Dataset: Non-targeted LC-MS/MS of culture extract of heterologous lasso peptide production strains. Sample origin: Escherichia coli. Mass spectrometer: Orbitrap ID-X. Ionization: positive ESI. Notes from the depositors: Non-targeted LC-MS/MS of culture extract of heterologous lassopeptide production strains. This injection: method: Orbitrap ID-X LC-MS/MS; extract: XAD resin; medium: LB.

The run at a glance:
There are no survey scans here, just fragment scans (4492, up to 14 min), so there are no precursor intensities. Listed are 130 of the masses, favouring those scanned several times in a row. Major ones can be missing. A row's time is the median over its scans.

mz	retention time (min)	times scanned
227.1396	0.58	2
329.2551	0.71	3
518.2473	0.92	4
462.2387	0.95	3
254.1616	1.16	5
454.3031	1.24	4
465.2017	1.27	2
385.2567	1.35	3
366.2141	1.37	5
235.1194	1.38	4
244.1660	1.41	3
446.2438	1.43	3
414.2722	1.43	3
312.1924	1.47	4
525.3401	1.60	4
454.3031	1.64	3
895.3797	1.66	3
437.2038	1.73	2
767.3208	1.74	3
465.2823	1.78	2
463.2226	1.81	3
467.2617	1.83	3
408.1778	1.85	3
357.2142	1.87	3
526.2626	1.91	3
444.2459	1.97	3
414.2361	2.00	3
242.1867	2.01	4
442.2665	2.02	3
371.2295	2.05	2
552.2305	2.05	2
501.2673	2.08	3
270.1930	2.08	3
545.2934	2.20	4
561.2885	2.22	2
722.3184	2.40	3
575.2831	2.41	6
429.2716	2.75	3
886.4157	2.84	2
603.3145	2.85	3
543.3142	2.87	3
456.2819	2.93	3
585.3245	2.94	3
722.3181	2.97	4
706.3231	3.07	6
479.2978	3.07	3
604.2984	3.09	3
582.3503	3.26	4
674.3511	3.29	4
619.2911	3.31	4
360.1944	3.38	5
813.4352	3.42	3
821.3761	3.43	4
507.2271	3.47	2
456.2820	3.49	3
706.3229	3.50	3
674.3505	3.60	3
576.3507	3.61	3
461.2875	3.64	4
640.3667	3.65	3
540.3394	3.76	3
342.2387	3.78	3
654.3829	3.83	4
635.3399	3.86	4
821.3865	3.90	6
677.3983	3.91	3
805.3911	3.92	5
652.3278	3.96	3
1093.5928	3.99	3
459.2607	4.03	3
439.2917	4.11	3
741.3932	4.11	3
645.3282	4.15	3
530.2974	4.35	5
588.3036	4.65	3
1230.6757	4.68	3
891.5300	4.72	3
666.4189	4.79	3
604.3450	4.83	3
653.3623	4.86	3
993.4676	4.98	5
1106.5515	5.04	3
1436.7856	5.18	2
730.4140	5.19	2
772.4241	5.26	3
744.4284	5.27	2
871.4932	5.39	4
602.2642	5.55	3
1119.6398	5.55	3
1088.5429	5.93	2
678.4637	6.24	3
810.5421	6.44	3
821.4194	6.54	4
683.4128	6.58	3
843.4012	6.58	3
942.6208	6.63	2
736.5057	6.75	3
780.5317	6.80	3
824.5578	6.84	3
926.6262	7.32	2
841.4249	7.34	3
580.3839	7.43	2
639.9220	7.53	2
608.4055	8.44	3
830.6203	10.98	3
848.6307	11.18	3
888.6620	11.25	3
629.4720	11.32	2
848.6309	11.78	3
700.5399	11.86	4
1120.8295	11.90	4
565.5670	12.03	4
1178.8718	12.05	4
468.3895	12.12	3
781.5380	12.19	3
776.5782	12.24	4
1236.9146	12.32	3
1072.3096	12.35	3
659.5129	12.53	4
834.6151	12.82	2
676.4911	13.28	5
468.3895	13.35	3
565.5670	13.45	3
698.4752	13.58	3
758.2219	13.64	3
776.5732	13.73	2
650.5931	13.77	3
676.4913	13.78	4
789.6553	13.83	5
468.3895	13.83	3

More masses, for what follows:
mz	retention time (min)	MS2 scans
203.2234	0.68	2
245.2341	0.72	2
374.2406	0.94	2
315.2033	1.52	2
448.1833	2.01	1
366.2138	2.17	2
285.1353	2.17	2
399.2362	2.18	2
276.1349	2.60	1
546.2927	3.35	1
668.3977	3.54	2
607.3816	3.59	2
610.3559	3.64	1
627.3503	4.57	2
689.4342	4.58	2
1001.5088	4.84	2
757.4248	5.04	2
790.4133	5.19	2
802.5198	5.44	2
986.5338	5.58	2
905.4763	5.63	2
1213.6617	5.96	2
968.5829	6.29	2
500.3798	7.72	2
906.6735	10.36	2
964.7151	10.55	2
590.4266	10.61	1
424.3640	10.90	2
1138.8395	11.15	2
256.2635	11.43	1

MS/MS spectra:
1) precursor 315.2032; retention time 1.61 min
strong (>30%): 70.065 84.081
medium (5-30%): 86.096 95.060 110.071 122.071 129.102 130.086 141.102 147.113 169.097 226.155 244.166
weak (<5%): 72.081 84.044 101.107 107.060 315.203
Tentative: alanylprolyllysine (C14H26N4O4, [M+H]+), CC(N)C(=O)N1CCCC1C(=O)NC(CCCCN)C(=O)O, or a close isomer. Belongs to Organic Polymers > Polypeptides.
Annotated peaks: 315.203 = C14H27N4O4+ (precursor) | 244.166 = C11H22N3O3+ loss of C3H5NO | 226.155 = C11H20N3O2+ loss of C3H7NO2 | 169.097 = C8H13N2O2+ | 147.113 = C6H15N2O2+ | 141.102 = C7H13N2O+ | 130.086 = C6H12NO2+ | 129.102 = C6H13N2O+ | 101.107 = C5H13N2+ | 84.081 = C5H10N+ | 70.065 = C4H8N+

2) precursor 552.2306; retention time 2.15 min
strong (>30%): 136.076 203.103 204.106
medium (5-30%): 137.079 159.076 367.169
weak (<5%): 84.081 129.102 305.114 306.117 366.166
Tentatively CC(NC(=O)C(N)CC(=O)O)C(=O)NC(Cc1ccc(O)cc1)C(=O)N1CCCC1C(=O)NC(CO)C(=O)O or a related isomer (C24H33N5O10, [M+H]+). Class: Polypeptides.
Annotated peaks: 203.103 = C8H15N2O4+ | 159.076 = C6H11N2O3+ | 136.076 = C8H10NO+

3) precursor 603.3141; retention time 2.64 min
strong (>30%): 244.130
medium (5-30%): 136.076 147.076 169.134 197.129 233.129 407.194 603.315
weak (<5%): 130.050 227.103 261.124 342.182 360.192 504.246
[M+H]+ of C29H42N6O8; probably CC(C)C(N)C(=O)N1CCCC1C(=O)NC(Cc1ccc(O)cc1)C(=O)N1CCCC1C(=O)NC(CCC(N)=O)C(=O)O or a near isomer. Class: Polypeptides.
Annotated peaks: 603.315 = C29H43N6O8+ (precursor) | 504.246 = C24H34N5O7+ loss of C5H9NO | 360.192 = C19H26N3O4+ | 261.124 = C14H17N2O3+ | 244.130 = C10H18N3O4+ | 233.129 = C13H17N2O2+ | 197.129 = C10H17N2O2+ | 169.134 = C9H17N2O+ | 147.076 = C5H11N2O3+ | 136.076 = C8H10NO+ | 130.050 = C5H8NO3+

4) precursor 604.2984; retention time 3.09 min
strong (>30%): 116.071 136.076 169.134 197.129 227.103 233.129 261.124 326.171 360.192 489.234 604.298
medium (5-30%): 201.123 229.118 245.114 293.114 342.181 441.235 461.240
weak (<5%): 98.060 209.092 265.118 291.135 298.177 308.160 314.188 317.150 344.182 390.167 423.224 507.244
[M+H]+ of C29H41N5O9; probably beta-casochemotide-1, CC(C)C(NC(=O)C1CCCN1C(=O)C(N)Cc1ccc(O)cc1)C(=O)NC(CCC(=O)O)C(=O)N1CCCC1C(=O)O or a near isomer. Class: Polypeptides.
Annotated peaks: 604.298 = C29H42N5O9+ (precursor) | 489.234 = C24H33N4O7+ | 461.240 = C23H33N4O6+ | 441.235 = C20H33N4O7+ | 390.167 = C19H24N3O6+ | 360.192 = C19H26N3O4+ | 344.182 = C15H26N3O6+ | 342.181 = C19H24N3O3+ | 326.171 = C15H24N3O5+ | 298.177 = C14H24N3O4+ | 293.114 = C14H17N2O5+ | 265.118 = C13H17N2O4+ | 261.124 = C14H17N2O3+ | 245.114 = C10H17N2O5+ | 233.129 = C13H17N2O2+ | 229.118 = C10H17N2O4+ | 227.103 = C10H15N2O4+ | 209.092 = C10H13N2O3+ | 201.123 = C9H17N2O3+ | 197.129 = C10H17N2O2+ | 169.134 = C9H17N2O+ | 136.076 = C8H10NO+ | 116.071 = C5H10NO2+ | 98.060 = C5H8NO+

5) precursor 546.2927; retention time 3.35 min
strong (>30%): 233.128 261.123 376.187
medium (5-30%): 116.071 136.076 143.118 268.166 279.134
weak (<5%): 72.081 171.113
Tentatively CC(N)C(=O)NC(C(=O)N1CCCC1C(=O)NC(Cc1ccc(O)cc1)C(=O)N1CCCC1C(=O)O)C(C)C or a related isomer (C27H39N5O7, [M+H]+). Class: Polypeptides.
Annotated peaks: 376.187 = C19H26N3O5+ | 279.134 = C14H19N2O4+ | 268.166 = C13H22N3O3+ | 261.123 = C14H17N2O3+ | 233.128 = C13H17N2O2+ | 143.118 = C7H15N2O+ | 136.076 = C8H10NO+ | 116.071 = C5H10NO2+ | 72.081 = C4H10N+

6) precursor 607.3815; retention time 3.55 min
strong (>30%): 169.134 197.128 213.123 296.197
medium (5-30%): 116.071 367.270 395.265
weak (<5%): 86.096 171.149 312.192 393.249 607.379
Tentatively CC(C)C(NC(=O)C1CCCN1)C(=O)NC(C(=O)NC(C(=O)N1CCCC1C(=O)N1CCCC1C(=O)O)C(C)C)C(C)C or a related isomer (C30H50N6O7, [M+H]+). Class: Polypeptides.
Annotated peaks: 607.379 = C30H51N6O7+ (precursor) | 395.265 = C20H35N4O4+ | 296.197 = C15H26N3O3+ | 213.123 = C10H17N2O3+ | 197.128 = C10H17N2O2+ | 169.134 = C9H17N2O+ | 116.071 = C5H10NO2+

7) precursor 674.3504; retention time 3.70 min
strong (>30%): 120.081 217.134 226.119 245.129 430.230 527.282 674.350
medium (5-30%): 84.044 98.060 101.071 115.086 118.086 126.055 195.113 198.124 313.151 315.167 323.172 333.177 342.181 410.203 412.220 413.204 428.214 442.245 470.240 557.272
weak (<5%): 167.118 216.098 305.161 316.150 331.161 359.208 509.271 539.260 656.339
[M+H]+ of C32H47N7O9; probably CC(C)C(NC(=O)C(CO)NC(=O)C(CCC(N)=O)NC(=O)C1CCCN1C(=O)C1CCCN1C(=O)C(N)Cc1ccccc1)C(=O)O or a near isomer. Class: Polypeptides.
Annotated peaks: 674.350 = C32H48N7O9+ (precursor) | 557.272 = C27H37N6O7+ | 527.282 = C23H39N6O8+ | 430.230 = C18H32N5O7+ | 428.214 = C18H30N5O7+ | 413.204 = C18H29N4O7+ | 412.220 = C18H30N5O6+ | 410.203 = C18H28N5O6+ | 342.181 = C19H24N3O3+ | 333.177 = C13H25N4O6+ | 323.172 = C15H23N4O4+ | 315.167 = C13H23N4O5+ | 313.151 = C13H21N4O5+ | 305.161 = C15H21N4O3+ | 245.129 = C14H17N2O2+ | 226.119 = C10H16N3O3+ | 217.134 = C13H17N2O+ | 198.124 = C9H16N3O2+ | 195.113 = C10H15N2O2+ | 126.055 = C6H8NO2+ | 120.081 = C8H10N+ | 118.086 = C5H12NO2+ | 115.086 = C5H11N2O+ | 101.071 = C4H9N2O+ | 98.060 = C5H8NO+ | 84.044 = C4H6NO+

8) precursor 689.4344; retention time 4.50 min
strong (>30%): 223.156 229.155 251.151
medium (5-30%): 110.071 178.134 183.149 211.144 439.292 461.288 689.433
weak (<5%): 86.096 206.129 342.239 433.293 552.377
Tentatively CC(C)CC(NC(=O)C1CCCN1C(=O)C(CC(C)C)NC(=O)C1CCCN1C(=O)C(CC(C)C)NC(=O)C(N)Cc1cnc[nH]1)C(=O)O or a related isomer (C34H56N8O7, [M+H]+).
Annotated peaks: 689.433 = C34H57N8O7+ (precursor) | 251.151 = C12H19N4O2+ | 229.155 = C11H21N2O3+ | 223.156 = C11H19N4O+ | 211.144 = C11H19N2O2+ | 183.149 = C10H19N2O+ | 178.134 = C10H16N3+ | 110.071 = C5H8N3+
Possible structures for C34H56N8O7 [M+H]+ (probability): CC(C)CC(NC(=O)C1CCCN1C(=O)C(CC(C)C)NC(=O)C1CCCN1C(=O)C(CC(C)C)NC(=O)C(N)Cc1cnc[nH]1)C(=O)O 0.31 | CC(C)CC(N)C(=O)NC(Cc1cnc[nH]1)C(=O)NC(CC(C)C)C(=O)N1CCCC1C(=O)NC(CC(C)C)C(=O)N1CCCC1C(=O)O 0.04 | not listed 0.65

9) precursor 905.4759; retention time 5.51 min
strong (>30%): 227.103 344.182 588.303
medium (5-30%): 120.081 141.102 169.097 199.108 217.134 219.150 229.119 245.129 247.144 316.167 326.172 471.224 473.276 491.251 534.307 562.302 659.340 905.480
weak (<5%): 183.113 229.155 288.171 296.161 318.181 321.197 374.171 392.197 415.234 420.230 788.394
Tentatively CC(NC(=O)C(NC(=O)C(N)Cc1ccccc1)C(C)C)C(=O)N1CCCC1C(=O)NC(Cc1ccccc1)C(=O)N1CCCC1C(=O)NC(CCC(=O)O)C(=O)NC(C(=O)O)C(C)C or a related isomer (C46H64N8O11, [M+H]+). Class: Carboxylic acids and derivatives.
Annotated peaks: 905.480 = C46H65N8O11+ (precursor) | 588.303 = C29H42N5O8+ | 318.181 = C17H24N3O3+ | 247.144 = C14H19N2O2+ | 245.129 = C14H17N2O2+ | 227.103 = C10H15N2O4+ | 219.150 = C13H19N2O+ | 217.134 = C13H17N2O+ | 199.108 = C9H15N2O3+ | 169.097 = C8H13N2O2+ | 141.102 = C7H13N2O+ | 120.081 = C8H10N+

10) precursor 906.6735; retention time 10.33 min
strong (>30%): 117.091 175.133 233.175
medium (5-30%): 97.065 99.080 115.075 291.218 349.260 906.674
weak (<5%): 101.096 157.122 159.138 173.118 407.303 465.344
Tentatively CC(O)COC(C)COC(C)COC(C)COC(C)COC(C)COC(C)COC(C)COC(C)COC(C)COC(C)COC(C)COC(C)COC(C)COC(C)CO or a related isomer (C45H92O16, [M+NH4]+). Class: Organooxygen compounds.
Annotated peaks: 906.674 = C45H96NO16+ (precursor) | 349.260 = C18H37O6+ | 291.218 = C15H31O5+ | 233.175 = C12H25O4+ | 175.133 = C9H19O3+ | 117.091 = C6H13O2+ | 115.075 = C6H11O2+ | 101.096 = C6H13O+ | 99.080 = C6H11O+ | 97.065 = C6H9O+
Possible structures for C45H92O16 [M+NH4]+ (probability): CC(O)COC(C)COC(C)COC(C)COC(C)COC(C)COC(C)COC(C)COC(C)COC(C)COC(C)COC(C)COC(C)COC(C)COC(C)CO 0.45 | not listed 0.55

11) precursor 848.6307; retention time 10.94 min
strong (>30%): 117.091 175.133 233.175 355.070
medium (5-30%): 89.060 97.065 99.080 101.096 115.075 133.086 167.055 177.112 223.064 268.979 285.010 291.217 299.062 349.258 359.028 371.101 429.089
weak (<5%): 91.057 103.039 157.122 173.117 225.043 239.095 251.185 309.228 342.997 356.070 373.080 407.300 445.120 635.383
[M+NH4]+ of C42H86O15, probably CC(O)COC(C)COC(C)COC(C)COC(C)COC(C)COC(C)COC(C)COC(C)COC(C)COC(C)COC(C)COC(C)COC(C)CO. Class: Organooxygen compounds. A better scan would help confirm this.
Annotated peaks: 349.258 = C18H37O6+ | 299.062 = C9H15O11+ | 291.217 = C15H31O5+ | 285.010 = C7H9O12+ | 233.175 = C12H25O4+ | 177.112 = C8H17O4+ | 175.133 = C9H19O3+ | 167.055 = C5H11O6+ | 133.086 = C6H13O3+ | 117.091 = C6H13O2+ | 115.075 = C6H11O2+ | 101.096 = C6H13O+ | 99.080 = C6H11O+ | 97.065 = C6H9O+ | 89.060 = C4H9O2+ from *COC(C)CO
Possible structures for C42H86O15 [M+NH4]+ (probability): CC(O)COC(C)COC(C)COC(C)COC(C)COC(C)COC(C)COC(C)COC(C)COC(C)COC(C)COC(C)COC(C)COC(C)CO 0.73 | not listed 0.27

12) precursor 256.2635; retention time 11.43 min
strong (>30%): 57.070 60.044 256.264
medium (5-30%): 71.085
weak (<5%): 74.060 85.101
[M+H]+ of C16H33NO; probably N-tetradecylacetamide, CCCCCCCCCCCCCCNC(C)=O or a near isomer.
Annotated peaks: 256.264 = C16H34NO+ (precursor) | 71.085 = C5H11+ | 60.044 = C2H6NO+ | 57.070 = C4H9+

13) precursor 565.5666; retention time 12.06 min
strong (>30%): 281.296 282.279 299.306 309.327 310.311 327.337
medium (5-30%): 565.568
[M+H]+ of C36H72N2O2; probably N-[2-(hexadecanoylamino)ethyl]octadecanamide, CCCCCCCCCCCCCCCCCC(=O)NCCNC(=O)CCCCCCCCCCCCCCC or a near isomer. Class: Fatty Acyls.
Annotated peaks: 565.568 = C36H73N2O2+ (precursor) | 327.337 = C20H43N2O+ | 310.311 = C20H40NO+ | 309.327 = C20H41N2+ | 299.306 = C18H39N2O+ | 282.279 = C18H36NO+ | 281.296 = C18H37N2+

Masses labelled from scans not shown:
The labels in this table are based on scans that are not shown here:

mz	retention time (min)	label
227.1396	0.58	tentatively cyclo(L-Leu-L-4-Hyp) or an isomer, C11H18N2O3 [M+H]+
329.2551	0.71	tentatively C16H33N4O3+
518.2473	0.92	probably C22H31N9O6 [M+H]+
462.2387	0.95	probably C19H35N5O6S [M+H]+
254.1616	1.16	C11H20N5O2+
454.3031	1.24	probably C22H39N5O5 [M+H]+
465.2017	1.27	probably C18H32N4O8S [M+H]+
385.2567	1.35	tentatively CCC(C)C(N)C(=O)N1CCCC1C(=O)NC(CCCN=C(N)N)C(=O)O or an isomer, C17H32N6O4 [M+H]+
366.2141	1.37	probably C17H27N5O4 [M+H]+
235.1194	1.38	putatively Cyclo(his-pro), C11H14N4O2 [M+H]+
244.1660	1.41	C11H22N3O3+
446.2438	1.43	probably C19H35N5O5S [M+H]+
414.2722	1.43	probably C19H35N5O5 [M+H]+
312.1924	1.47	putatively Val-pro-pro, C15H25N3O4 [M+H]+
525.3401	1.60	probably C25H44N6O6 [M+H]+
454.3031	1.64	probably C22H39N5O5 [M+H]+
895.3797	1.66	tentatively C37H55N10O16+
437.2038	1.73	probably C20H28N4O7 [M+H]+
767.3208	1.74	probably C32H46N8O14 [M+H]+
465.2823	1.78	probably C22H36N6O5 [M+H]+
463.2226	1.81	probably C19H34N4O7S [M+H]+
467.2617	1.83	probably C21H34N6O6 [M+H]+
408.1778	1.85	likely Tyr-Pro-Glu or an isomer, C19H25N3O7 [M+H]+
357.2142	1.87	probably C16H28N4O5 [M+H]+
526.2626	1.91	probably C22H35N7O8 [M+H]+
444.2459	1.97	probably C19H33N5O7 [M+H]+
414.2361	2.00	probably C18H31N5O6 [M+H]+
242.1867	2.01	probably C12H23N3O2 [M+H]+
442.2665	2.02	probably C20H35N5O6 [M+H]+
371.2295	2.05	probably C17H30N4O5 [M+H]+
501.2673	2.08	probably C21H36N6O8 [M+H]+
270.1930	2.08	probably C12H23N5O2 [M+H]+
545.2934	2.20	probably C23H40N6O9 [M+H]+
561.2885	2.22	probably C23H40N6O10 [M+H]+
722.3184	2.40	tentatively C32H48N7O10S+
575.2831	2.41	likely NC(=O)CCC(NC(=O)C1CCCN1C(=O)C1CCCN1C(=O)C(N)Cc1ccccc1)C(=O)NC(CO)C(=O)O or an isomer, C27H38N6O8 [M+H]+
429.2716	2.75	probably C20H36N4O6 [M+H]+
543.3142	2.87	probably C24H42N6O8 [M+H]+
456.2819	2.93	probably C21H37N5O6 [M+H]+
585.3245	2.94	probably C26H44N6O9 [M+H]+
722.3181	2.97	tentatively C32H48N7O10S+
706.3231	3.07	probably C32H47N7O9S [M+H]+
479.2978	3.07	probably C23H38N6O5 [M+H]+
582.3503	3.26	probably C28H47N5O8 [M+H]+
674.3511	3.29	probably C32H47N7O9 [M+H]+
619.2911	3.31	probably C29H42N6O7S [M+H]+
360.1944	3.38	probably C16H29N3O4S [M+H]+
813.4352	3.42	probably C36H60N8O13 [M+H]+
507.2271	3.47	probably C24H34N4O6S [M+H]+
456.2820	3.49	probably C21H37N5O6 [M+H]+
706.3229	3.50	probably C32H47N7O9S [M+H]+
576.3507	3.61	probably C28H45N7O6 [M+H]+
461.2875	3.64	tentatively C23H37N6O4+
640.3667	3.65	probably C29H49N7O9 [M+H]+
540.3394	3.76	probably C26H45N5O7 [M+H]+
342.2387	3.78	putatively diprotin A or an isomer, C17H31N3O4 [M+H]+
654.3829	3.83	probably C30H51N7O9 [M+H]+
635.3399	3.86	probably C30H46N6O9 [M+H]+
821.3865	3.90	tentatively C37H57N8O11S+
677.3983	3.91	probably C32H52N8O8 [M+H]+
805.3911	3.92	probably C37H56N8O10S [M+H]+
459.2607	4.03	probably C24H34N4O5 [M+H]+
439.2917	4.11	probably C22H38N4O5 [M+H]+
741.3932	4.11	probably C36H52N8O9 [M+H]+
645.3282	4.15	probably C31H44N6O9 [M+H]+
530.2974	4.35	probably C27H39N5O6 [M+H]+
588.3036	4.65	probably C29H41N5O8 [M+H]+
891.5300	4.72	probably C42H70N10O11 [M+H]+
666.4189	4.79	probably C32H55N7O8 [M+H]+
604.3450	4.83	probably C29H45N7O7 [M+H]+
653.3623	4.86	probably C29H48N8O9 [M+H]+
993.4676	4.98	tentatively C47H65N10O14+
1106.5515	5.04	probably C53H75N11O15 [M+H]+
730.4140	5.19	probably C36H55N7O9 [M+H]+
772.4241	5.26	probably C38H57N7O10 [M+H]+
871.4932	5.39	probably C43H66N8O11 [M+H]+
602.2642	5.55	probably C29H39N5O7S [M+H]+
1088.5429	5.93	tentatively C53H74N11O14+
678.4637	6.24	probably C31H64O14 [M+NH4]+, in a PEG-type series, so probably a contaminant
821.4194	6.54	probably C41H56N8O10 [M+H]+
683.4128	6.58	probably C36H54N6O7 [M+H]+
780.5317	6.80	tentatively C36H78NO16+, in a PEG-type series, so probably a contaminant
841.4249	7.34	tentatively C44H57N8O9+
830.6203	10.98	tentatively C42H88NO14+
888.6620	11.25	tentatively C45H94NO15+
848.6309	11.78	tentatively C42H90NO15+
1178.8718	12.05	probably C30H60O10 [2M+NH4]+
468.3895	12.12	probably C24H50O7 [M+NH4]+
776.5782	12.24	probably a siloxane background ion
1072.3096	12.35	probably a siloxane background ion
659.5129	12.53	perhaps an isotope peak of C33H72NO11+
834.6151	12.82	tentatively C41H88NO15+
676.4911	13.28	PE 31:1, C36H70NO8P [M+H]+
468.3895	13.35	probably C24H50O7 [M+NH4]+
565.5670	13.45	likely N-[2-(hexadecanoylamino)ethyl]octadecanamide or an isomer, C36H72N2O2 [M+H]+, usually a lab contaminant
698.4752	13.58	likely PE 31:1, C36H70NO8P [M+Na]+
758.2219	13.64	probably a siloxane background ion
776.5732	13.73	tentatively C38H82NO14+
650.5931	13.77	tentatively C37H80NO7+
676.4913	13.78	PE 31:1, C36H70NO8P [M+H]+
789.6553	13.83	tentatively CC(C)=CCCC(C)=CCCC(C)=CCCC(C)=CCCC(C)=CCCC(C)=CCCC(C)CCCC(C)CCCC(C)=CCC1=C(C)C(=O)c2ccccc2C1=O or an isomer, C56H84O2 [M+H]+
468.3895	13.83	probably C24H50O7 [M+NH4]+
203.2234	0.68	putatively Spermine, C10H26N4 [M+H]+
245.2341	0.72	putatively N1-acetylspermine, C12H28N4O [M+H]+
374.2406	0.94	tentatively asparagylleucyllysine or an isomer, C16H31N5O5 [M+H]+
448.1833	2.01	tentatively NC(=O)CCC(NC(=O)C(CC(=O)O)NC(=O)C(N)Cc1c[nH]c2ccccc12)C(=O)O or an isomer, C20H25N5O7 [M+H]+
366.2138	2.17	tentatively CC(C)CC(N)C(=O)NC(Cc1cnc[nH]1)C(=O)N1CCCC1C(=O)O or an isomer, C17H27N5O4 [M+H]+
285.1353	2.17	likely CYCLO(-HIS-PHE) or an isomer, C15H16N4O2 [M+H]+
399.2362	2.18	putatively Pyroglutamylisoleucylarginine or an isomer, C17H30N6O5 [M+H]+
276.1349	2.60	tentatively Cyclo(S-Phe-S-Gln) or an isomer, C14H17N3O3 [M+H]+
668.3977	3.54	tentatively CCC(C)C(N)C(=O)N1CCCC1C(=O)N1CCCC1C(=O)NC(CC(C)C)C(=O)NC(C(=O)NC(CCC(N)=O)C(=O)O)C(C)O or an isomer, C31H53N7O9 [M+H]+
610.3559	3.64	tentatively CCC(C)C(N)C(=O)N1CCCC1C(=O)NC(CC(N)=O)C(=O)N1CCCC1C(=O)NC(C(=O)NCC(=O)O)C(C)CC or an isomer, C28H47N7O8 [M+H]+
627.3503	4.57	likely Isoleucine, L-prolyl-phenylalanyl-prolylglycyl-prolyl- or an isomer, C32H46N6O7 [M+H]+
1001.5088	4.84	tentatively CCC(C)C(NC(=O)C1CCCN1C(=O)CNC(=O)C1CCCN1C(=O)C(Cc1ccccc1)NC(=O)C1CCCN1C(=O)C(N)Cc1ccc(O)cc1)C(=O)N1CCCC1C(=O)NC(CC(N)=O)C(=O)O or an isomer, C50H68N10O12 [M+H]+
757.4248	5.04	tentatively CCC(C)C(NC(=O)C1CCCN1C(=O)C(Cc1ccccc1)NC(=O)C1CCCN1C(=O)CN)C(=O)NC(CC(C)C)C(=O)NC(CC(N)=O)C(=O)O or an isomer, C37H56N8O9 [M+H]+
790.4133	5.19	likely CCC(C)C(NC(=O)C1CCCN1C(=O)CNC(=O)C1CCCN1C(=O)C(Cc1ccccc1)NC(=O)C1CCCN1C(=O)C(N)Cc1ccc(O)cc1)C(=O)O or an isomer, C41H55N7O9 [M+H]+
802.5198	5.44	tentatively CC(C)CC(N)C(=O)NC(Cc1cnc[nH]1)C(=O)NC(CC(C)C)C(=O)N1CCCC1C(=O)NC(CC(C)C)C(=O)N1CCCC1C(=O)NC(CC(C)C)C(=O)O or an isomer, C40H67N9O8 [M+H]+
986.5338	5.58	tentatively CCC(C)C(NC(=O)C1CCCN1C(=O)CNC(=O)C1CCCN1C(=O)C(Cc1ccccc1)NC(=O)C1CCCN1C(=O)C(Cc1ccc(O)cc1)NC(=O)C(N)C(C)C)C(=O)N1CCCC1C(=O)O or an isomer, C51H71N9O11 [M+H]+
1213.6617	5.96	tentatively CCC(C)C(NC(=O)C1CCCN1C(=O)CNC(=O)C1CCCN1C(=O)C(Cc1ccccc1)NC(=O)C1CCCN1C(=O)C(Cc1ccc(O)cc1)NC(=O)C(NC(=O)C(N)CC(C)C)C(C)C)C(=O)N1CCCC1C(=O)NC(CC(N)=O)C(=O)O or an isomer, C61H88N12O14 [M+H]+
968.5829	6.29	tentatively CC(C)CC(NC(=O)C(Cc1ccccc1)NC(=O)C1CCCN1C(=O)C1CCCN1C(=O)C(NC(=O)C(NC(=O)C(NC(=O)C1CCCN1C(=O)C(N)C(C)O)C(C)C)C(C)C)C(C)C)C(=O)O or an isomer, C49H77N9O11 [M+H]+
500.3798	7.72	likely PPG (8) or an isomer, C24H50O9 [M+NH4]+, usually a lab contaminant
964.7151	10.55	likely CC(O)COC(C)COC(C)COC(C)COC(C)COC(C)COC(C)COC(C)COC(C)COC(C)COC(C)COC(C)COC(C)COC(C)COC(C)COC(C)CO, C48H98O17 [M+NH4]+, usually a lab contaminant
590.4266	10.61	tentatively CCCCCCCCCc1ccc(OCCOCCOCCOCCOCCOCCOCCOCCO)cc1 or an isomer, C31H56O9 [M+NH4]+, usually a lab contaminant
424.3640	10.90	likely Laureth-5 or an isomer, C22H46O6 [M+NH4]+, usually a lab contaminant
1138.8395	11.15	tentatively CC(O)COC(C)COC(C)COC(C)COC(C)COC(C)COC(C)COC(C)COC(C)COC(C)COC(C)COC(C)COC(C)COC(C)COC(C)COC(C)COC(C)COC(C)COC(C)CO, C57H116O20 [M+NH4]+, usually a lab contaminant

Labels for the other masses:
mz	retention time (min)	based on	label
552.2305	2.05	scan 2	tentatively CC(NC(=O)C(N)CC(=O)O)C(=O)NC(Cc1ccc(O)cc1)C(=O)N1CCCC1C(=O)NC(CO)C(=O)O or an isomer, C24H33N5O10 [M+H]+
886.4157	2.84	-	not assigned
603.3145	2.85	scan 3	likely CC(C)C(N)C(=O)N1CCCC1C(=O)NC(Cc1ccc(O)cc1)C(=O)N1CCCC1C(=O)NC(CCC(N)=O)C(=O)O or an isomer, C29H42N6O8 [M+H]+
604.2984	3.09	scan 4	likely beta-casochemotide-1 or an isomer, C29H41N5O9 [M+H]+
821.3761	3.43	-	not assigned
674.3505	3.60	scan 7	likely CC(C)C(NC(=O)C(CO)NC(=O)C(CCC(N)=O)NC(=O)C1CCCN1C(=O)C1CCCN1C(=O)C(N)Cc1ccccc1)C(=O)O or an isomer, C32H47N7O9 [M+H]+
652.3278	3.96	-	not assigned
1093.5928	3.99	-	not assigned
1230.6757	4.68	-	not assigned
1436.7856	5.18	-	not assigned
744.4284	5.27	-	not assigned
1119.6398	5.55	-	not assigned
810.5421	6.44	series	likely a PEG-type polymer or detergent, one of a series 44.026 Da apart in neutral mass
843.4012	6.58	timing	probably [M+Na]+ of the molecule that gives 821.4194 (C41H56N8O10)
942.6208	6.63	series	likely a PEG-type polymer or detergent, one of a series 44.026 Da apart in neutral mass
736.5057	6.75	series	likely a PEG-type polymer or detergent, one of a series 44.026 Da apart in neutral mass
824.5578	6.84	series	likely a PEG-type polymer or detergent, one of a series 44.026 Da apart in neutral mass
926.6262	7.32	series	likely a PEG-type polymer or detergent, one of a series 44.026 Da apart in neutral mass
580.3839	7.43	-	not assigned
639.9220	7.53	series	likely a PEG-type polymer or detergent, one of a series 44.026 Da apart in neutral mass
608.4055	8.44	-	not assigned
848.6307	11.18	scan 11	likely CC(O)COC(C)COC(C)COC(C)COC(C)COC(C)COC(C)COC(C)COC(C)COC(C)COC(C)COC(C)COC(C)COC(C)CO, C42H86O15 [M+NH4]+, usually a lab contaminant
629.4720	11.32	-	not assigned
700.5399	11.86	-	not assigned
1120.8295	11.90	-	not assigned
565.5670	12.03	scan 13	likely N-[2-(hexadecanoylamino)ethyl]octadecanamide or an isomer, C36H72N2O2 [M+H]+, usually a lab contaminant
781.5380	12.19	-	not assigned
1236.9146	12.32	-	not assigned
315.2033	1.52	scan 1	tentatively alanylprolyllysine or an isomer, C14H26N4O4 [M+H]+
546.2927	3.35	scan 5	tentatively CC(N)C(=O)NC(C(=O)N1CCCC1C(=O)NC(Cc1ccc(O)cc1)C(=O)N1CCCC1C(=O)O)C(C)C or an isomer, C27H39N5O7 [M+H]+
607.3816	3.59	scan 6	tentatively CC(C)C(NC(=O)C1CCCN1)C(=O)NC(C(=O)NC(C(=O)N1CCCC1C(=O)N1CCCC1C(=O)O)C(C)C)C(C)C or an isomer, C30H50N6O7 [M+H]+
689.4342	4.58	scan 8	tentatively CC(C)CC(NC(=O)C1CCCN1C(=O)C(CC(C)C)NC(=O)C1CCCN1C(=O)C(CC(C)C)NC(=O)C(N)Cc1cnc[nH]1)C(=O)O or an isomer, C34H56N8O7 [M+H]+
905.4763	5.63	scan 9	tentatively CC(NC(=O)C(NC(=O)C(N)Cc1ccccc1)C(C)C)C(=O)N1CCCC1C(=O)NC(Cc1ccccc1)C(=O)N1CCCC1C(=O)NC(CCC(=O)O)C(=O)NC(C(=O)O)C(C)C or an isomer, C46H64N8O11 [M+H]+
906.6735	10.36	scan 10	tentatively CC(O)COC(C)COC(C)COC(C)COC(C)COC(C)COC(C)COC(C)COC(C)COC(C)COC(C)COC(C)COC(C)COC(C)COC(C)CO or an isomer, C45H92O16 [M+NH4]+, usually a lab contaminant
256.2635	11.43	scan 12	likely N-tetradecylacetamide or an isomer, C16H33NO [M+H]+, usually a lab contaminant

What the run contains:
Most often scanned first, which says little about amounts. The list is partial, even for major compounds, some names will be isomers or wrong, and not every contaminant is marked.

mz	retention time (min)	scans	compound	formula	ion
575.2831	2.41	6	likely NC(=O)CCC(NC(=O)C1CCCN1C(=O)C1CCCN1C(=O)C(N)Cc1ccccc1)C(=O)NC(CO)C(=O)O or an isomer	C27H38N6O8	[M+H]+
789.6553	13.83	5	tentatively CC(C)=CCCC(C)=CCCC(C)=CCCC(C)=CCCC(C)=CCCC(C)=CCCC(C)CCCC(C)CCCC(C)=CCC1=C(C)C(=O)c2ccccc2C1=O or an isomer	C56H84O2	[M+H]+
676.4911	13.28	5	PE 31:1	C36H70NO8P	[M+H]+
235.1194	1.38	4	putatively Cyclo(his-pro)	C11H14N4O2	[M+H]+
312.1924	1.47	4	putatively Val-pro-pro	C15H25N3O4	[M+H]+
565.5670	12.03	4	likely N-[2-(hexadecanoylamino)ethyl]octadecanamide or an isomer, usually a lab contaminant	C36H72N2O2	[M+H]+
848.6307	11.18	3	likely CC(O)COC(C)COC(C)COC(C)COC(C)COC(C)COC(C)COC(C)COC(C)COC(C)COC(C)COC(C)COC(C)COC(C)CO, usually a lab contaminant	C42H86O15	[M+NH4]+
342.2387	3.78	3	putatively diprotin A or an isomer	C17H31N3O4	[M+H]+
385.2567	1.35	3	tentatively CCC(C)C(N)C(=O)N1CCCC1C(=O)NC(CCCN=C(N)N)C(=O)O or an isomer	C17H32N6O4	[M+H]+
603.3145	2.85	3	likely CC(C)C(N)C(=O)N1CCCC1C(=O)NC(Cc1ccc(O)cc1)C(=O)N1CCCC1C(=O)NC(CCC(N)=O)C(=O)O or an isomer	C29H42N6O8	[M+H]+
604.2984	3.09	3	likely beta-casochemotide-1 or an isomer	C29H41N5O9	[M+H]+
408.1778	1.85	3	likely Tyr-Pro-Glu or an isomer	C19H25N3O7	[M+H]+
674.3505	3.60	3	likely CC(C)C(NC(=O)C(CO)NC(=O)C(CCC(N)=O)NC(=O)C1CCCN1C(=O)C1CCCN1C(=O)C(N)Cc1ccccc1)C(=O)O or an isomer	C32H47N7O9	[M+H]+
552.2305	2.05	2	tentatively CC(NC(=O)C(N)CC(=O)O)C(=O)NC(Cc1ccc(O)cc1)C(=O)N1CCCC1C(=O)NC(CO)C(=O)O or an isomer	C24H33N5O10	[M+H]+
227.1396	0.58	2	tentatively cyclo(L-Leu-L-4-Hyp) or an isomer	C11H18N2O3	[M+H]+
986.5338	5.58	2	tentatively CCC(C)C(NC(=O)C1CCCN1C(=O)CNC(=O)C1CCCN1C(=O)C(Cc1ccccc1)NC(=O)C1CCCN1C(=O)C(Cc1ccc(O)cc1)NC(=O)C(N)C(C)C)C(=O)N1CCCC1C(=O)O or an isomer	C51H71N9O11	[M+H]+
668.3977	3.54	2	tentatively CCC(C)C(N)C(=O)N1CCCC1C(=O)N1CCCC1C(=O)NC(CC(C)C)C(=O)NC(C(=O)NC(CCC(N)=O)C(=O)O)C(C)O or an isomer	C31H53N7O9	[M+H]+
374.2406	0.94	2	tentatively asparagylleucyllysine or an isomer	C16H31N5O5	[M+H]+
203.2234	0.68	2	putatively Spermine	C10H26N4	[M+H]+
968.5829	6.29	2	tentatively CC(C)CC(NC(=O)C(Cc1ccccc1)NC(=O)C1CCCN1C(=O)C1CCCN1C(=O)C(NC(=O)C(NC(=O)C(NC(=O)C1CCCN1C(=O)C(N)C(C)O)C(C)C)C(C)C)C(C)C)C(=O)O or an isomer	C49H77N9O11	[M+H]+
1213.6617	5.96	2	tentatively CCC(C)C(NC(=O)C1CCCN1C(=O)CNC(=O)C1CCCN1C(=O)C(Cc1ccccc1)NC(=O)C1CCCN1C(=O)C(Cc1ccc(O)cc1)NC(=O)C(NC(=O)C(N)CC(C)C)C(C)C)C(=O)N1CCCC1C(=O)NC(CC(N)=O)C(=O)O or an isomer	C61H88N12O14	[M+H]+
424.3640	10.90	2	likely Laureth-5 or an isomer, usually a lab contaminant	C22H46O6	[M+NH4]+
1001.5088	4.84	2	tentatively CCC(C)C(NC(=O)C1CCCN1C(=O)CNC(=O)C1CCCN1C(=O)C(Cc1ccccc1)NC(=O)C1CCCN1C(=O)C(N)Cc1ccc(O)cc1)C(=O)N1CCCC1C(=O)NC(CC(N)=O)C(=O)O or an isomer	C50H68N10O12	[M+H]+
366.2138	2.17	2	tentatively CC(C)CC(N)C(=O)NC(Cc1cnc[nH]1)C(=O)N1CCCC1C(=O)O or an isomer	C17H27N5O4	[M+H]+
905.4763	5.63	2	tentatively CC(NC(=O)C(NC(=O)C(N)Cc1ccccc1)C(C)C)C(=O)N1CCCC1C(=O)NC(Cc1ccccc1)C(=O)N1CCCC1C(=O)NC(CCC(=O)O)C(=O)NC(C(=O)O)C(C)C or an isomer	C46H64N8O11	[M+H]+
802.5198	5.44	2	tentatively CC(C)CC(N)C(=O)NC(Cc1cnc[nH]1)C(=O)NC(CC(C)C)C(=O)N1CCCC1C(=O)NC(CC(C)C)C(=O)N1CCCC1C(=O)NC(CC(C)C)C(=O)O or an isomer	C40H67N9O8	[M+H]+
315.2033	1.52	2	tentatively alanylprolyllysine or an isomer	C14H26N4O4	[M+H]+
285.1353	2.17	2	likely CYCLO(-HIS-PHE) or an isomer	C15H16N4O2	[M+H]+
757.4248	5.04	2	tentatively CCC(C)C(NC(=O)C1CCCN1C(=O)C(Cc1ccccc1)NC(=O)C1CCCN1C(=O)CN)C(=O)NC(CC(C)C)C(=O)NC(CC(N)=O)C(=O)O or an isomer	C37H56N8O9	[M+H]+
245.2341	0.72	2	putatively N1-acetylspermine	C12H28N4O	[M+H]+
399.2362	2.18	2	putatively Pyroglutamylisoleucylarginine or an isomer	C17H30N6O5	[M+H]+
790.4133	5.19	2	likely CCC(C)C(NC(=O)C1CCCN1C(=O)CNC(=O)C1CCCN1C(=O)C(Cc1ccccc1)NC(=O)C1CCCN1C(=O)C(N)Cc1ccc(O)cc1)C(=O)O or an isomer	C41H55N7O9	[M+H]+
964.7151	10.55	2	likely CC(O)COC(C)COC(C)COC(C)COC(C)COC(C)COC(C)COC(C)COC(C)COC(C)COC(C)COC(C)COC(C)COC(C)COC(C)COC(C)CO, usually a lab contaminant	C48H98O17	[M+NH4]+
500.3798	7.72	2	likely PPG (8) or an isomer, usually a lab contaminant	C24H50O9	[M+NH4]+
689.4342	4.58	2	tentatively CC(C)CC(NC(=O)C1CCCN1C(=O)C(CC(C)C)NC(=O)C1CCCN1C(=O)C(CC(C)C)NC(=O)C(N)Cc1cnc[nH]1)C(=O)O or an isomer	C34H56N8O7	[M+H]+
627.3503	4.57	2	likely Isoleucine, L-prolyl-phenylalanyl-prolylglycyl-prolyl- or an isomer	C32H46N6O7	[M+H]+
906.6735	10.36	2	tentatively CC(O)COC(C)COC(C)COC(C)COC(C)COC(C)COC(C)COC(C)COC(C)COC(C)COC(C)COC(C)COC(C)COC(C)COC(C)CO or an isomer, usually a lab contaminant	C45H92O16	[M+NH4]+
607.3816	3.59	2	tentatively CC(C)C(NC(=O)C1CCCN1)C(=O)NC(C(=O)NC(C(=O)N1CCCC1C(=O)N1CCCC1C(=O)O)C(C)C)C(C)C or an isomer	C30H50N6O7	[M+H]+
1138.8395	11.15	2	tentatively CC(O)COC(C)COC(C)COC(C)COC(C)COC(C)COC(C)COC(C)COC(C)COC(C)COC(C)COC(C)COC(C)COC(C)COC(C)COC(C)COC(C)COC(C)COC(C)CO, usually a lab contaminant	C57H116O20	[M+NH4]+
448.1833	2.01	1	tentatively NC(=O)CCC(NC(=O)C(CC(=O)O)NC(=O)C(N)Cc1c[nH]c2ccccc12)C(=O)O or an isomer	C20H25N5O7	[M+H]+
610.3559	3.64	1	tentatively CCC(C)C(N)C(=O)N1CCCC1C(=O)NC(CC(N)=O)C(=O)N1CCCC1C(=O)NC(C(=O)NCC(=O)O)C(C)CC or an isomer	C28H47N7O8	[M+H]+
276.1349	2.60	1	tentatively Cyclo(S-Phe-S-Gln) or an isomer	C14H17N3O3	[M+H]+
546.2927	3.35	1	tentatively CC(N)C(=O)NC(C(=O)N1CCCC1C(=O)NC(Cc1ccc(O)cc1)C(=O)N1CCCC1C(=O)O)C(C)C or an isomer	C27H39N5O7	[M+H]+
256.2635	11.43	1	likely N-tetradecylacetamide or an isomer, usually a lab contaminant	C16H33NO	[M+H]+
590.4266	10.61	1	tentatively CCCCCCCCCc1ccc(OCCOCCOCCOCCOCCOCCOCCOCCO)cc1 or an isomer, usually a lab contaminant	C31H56O9	[M+NH4]+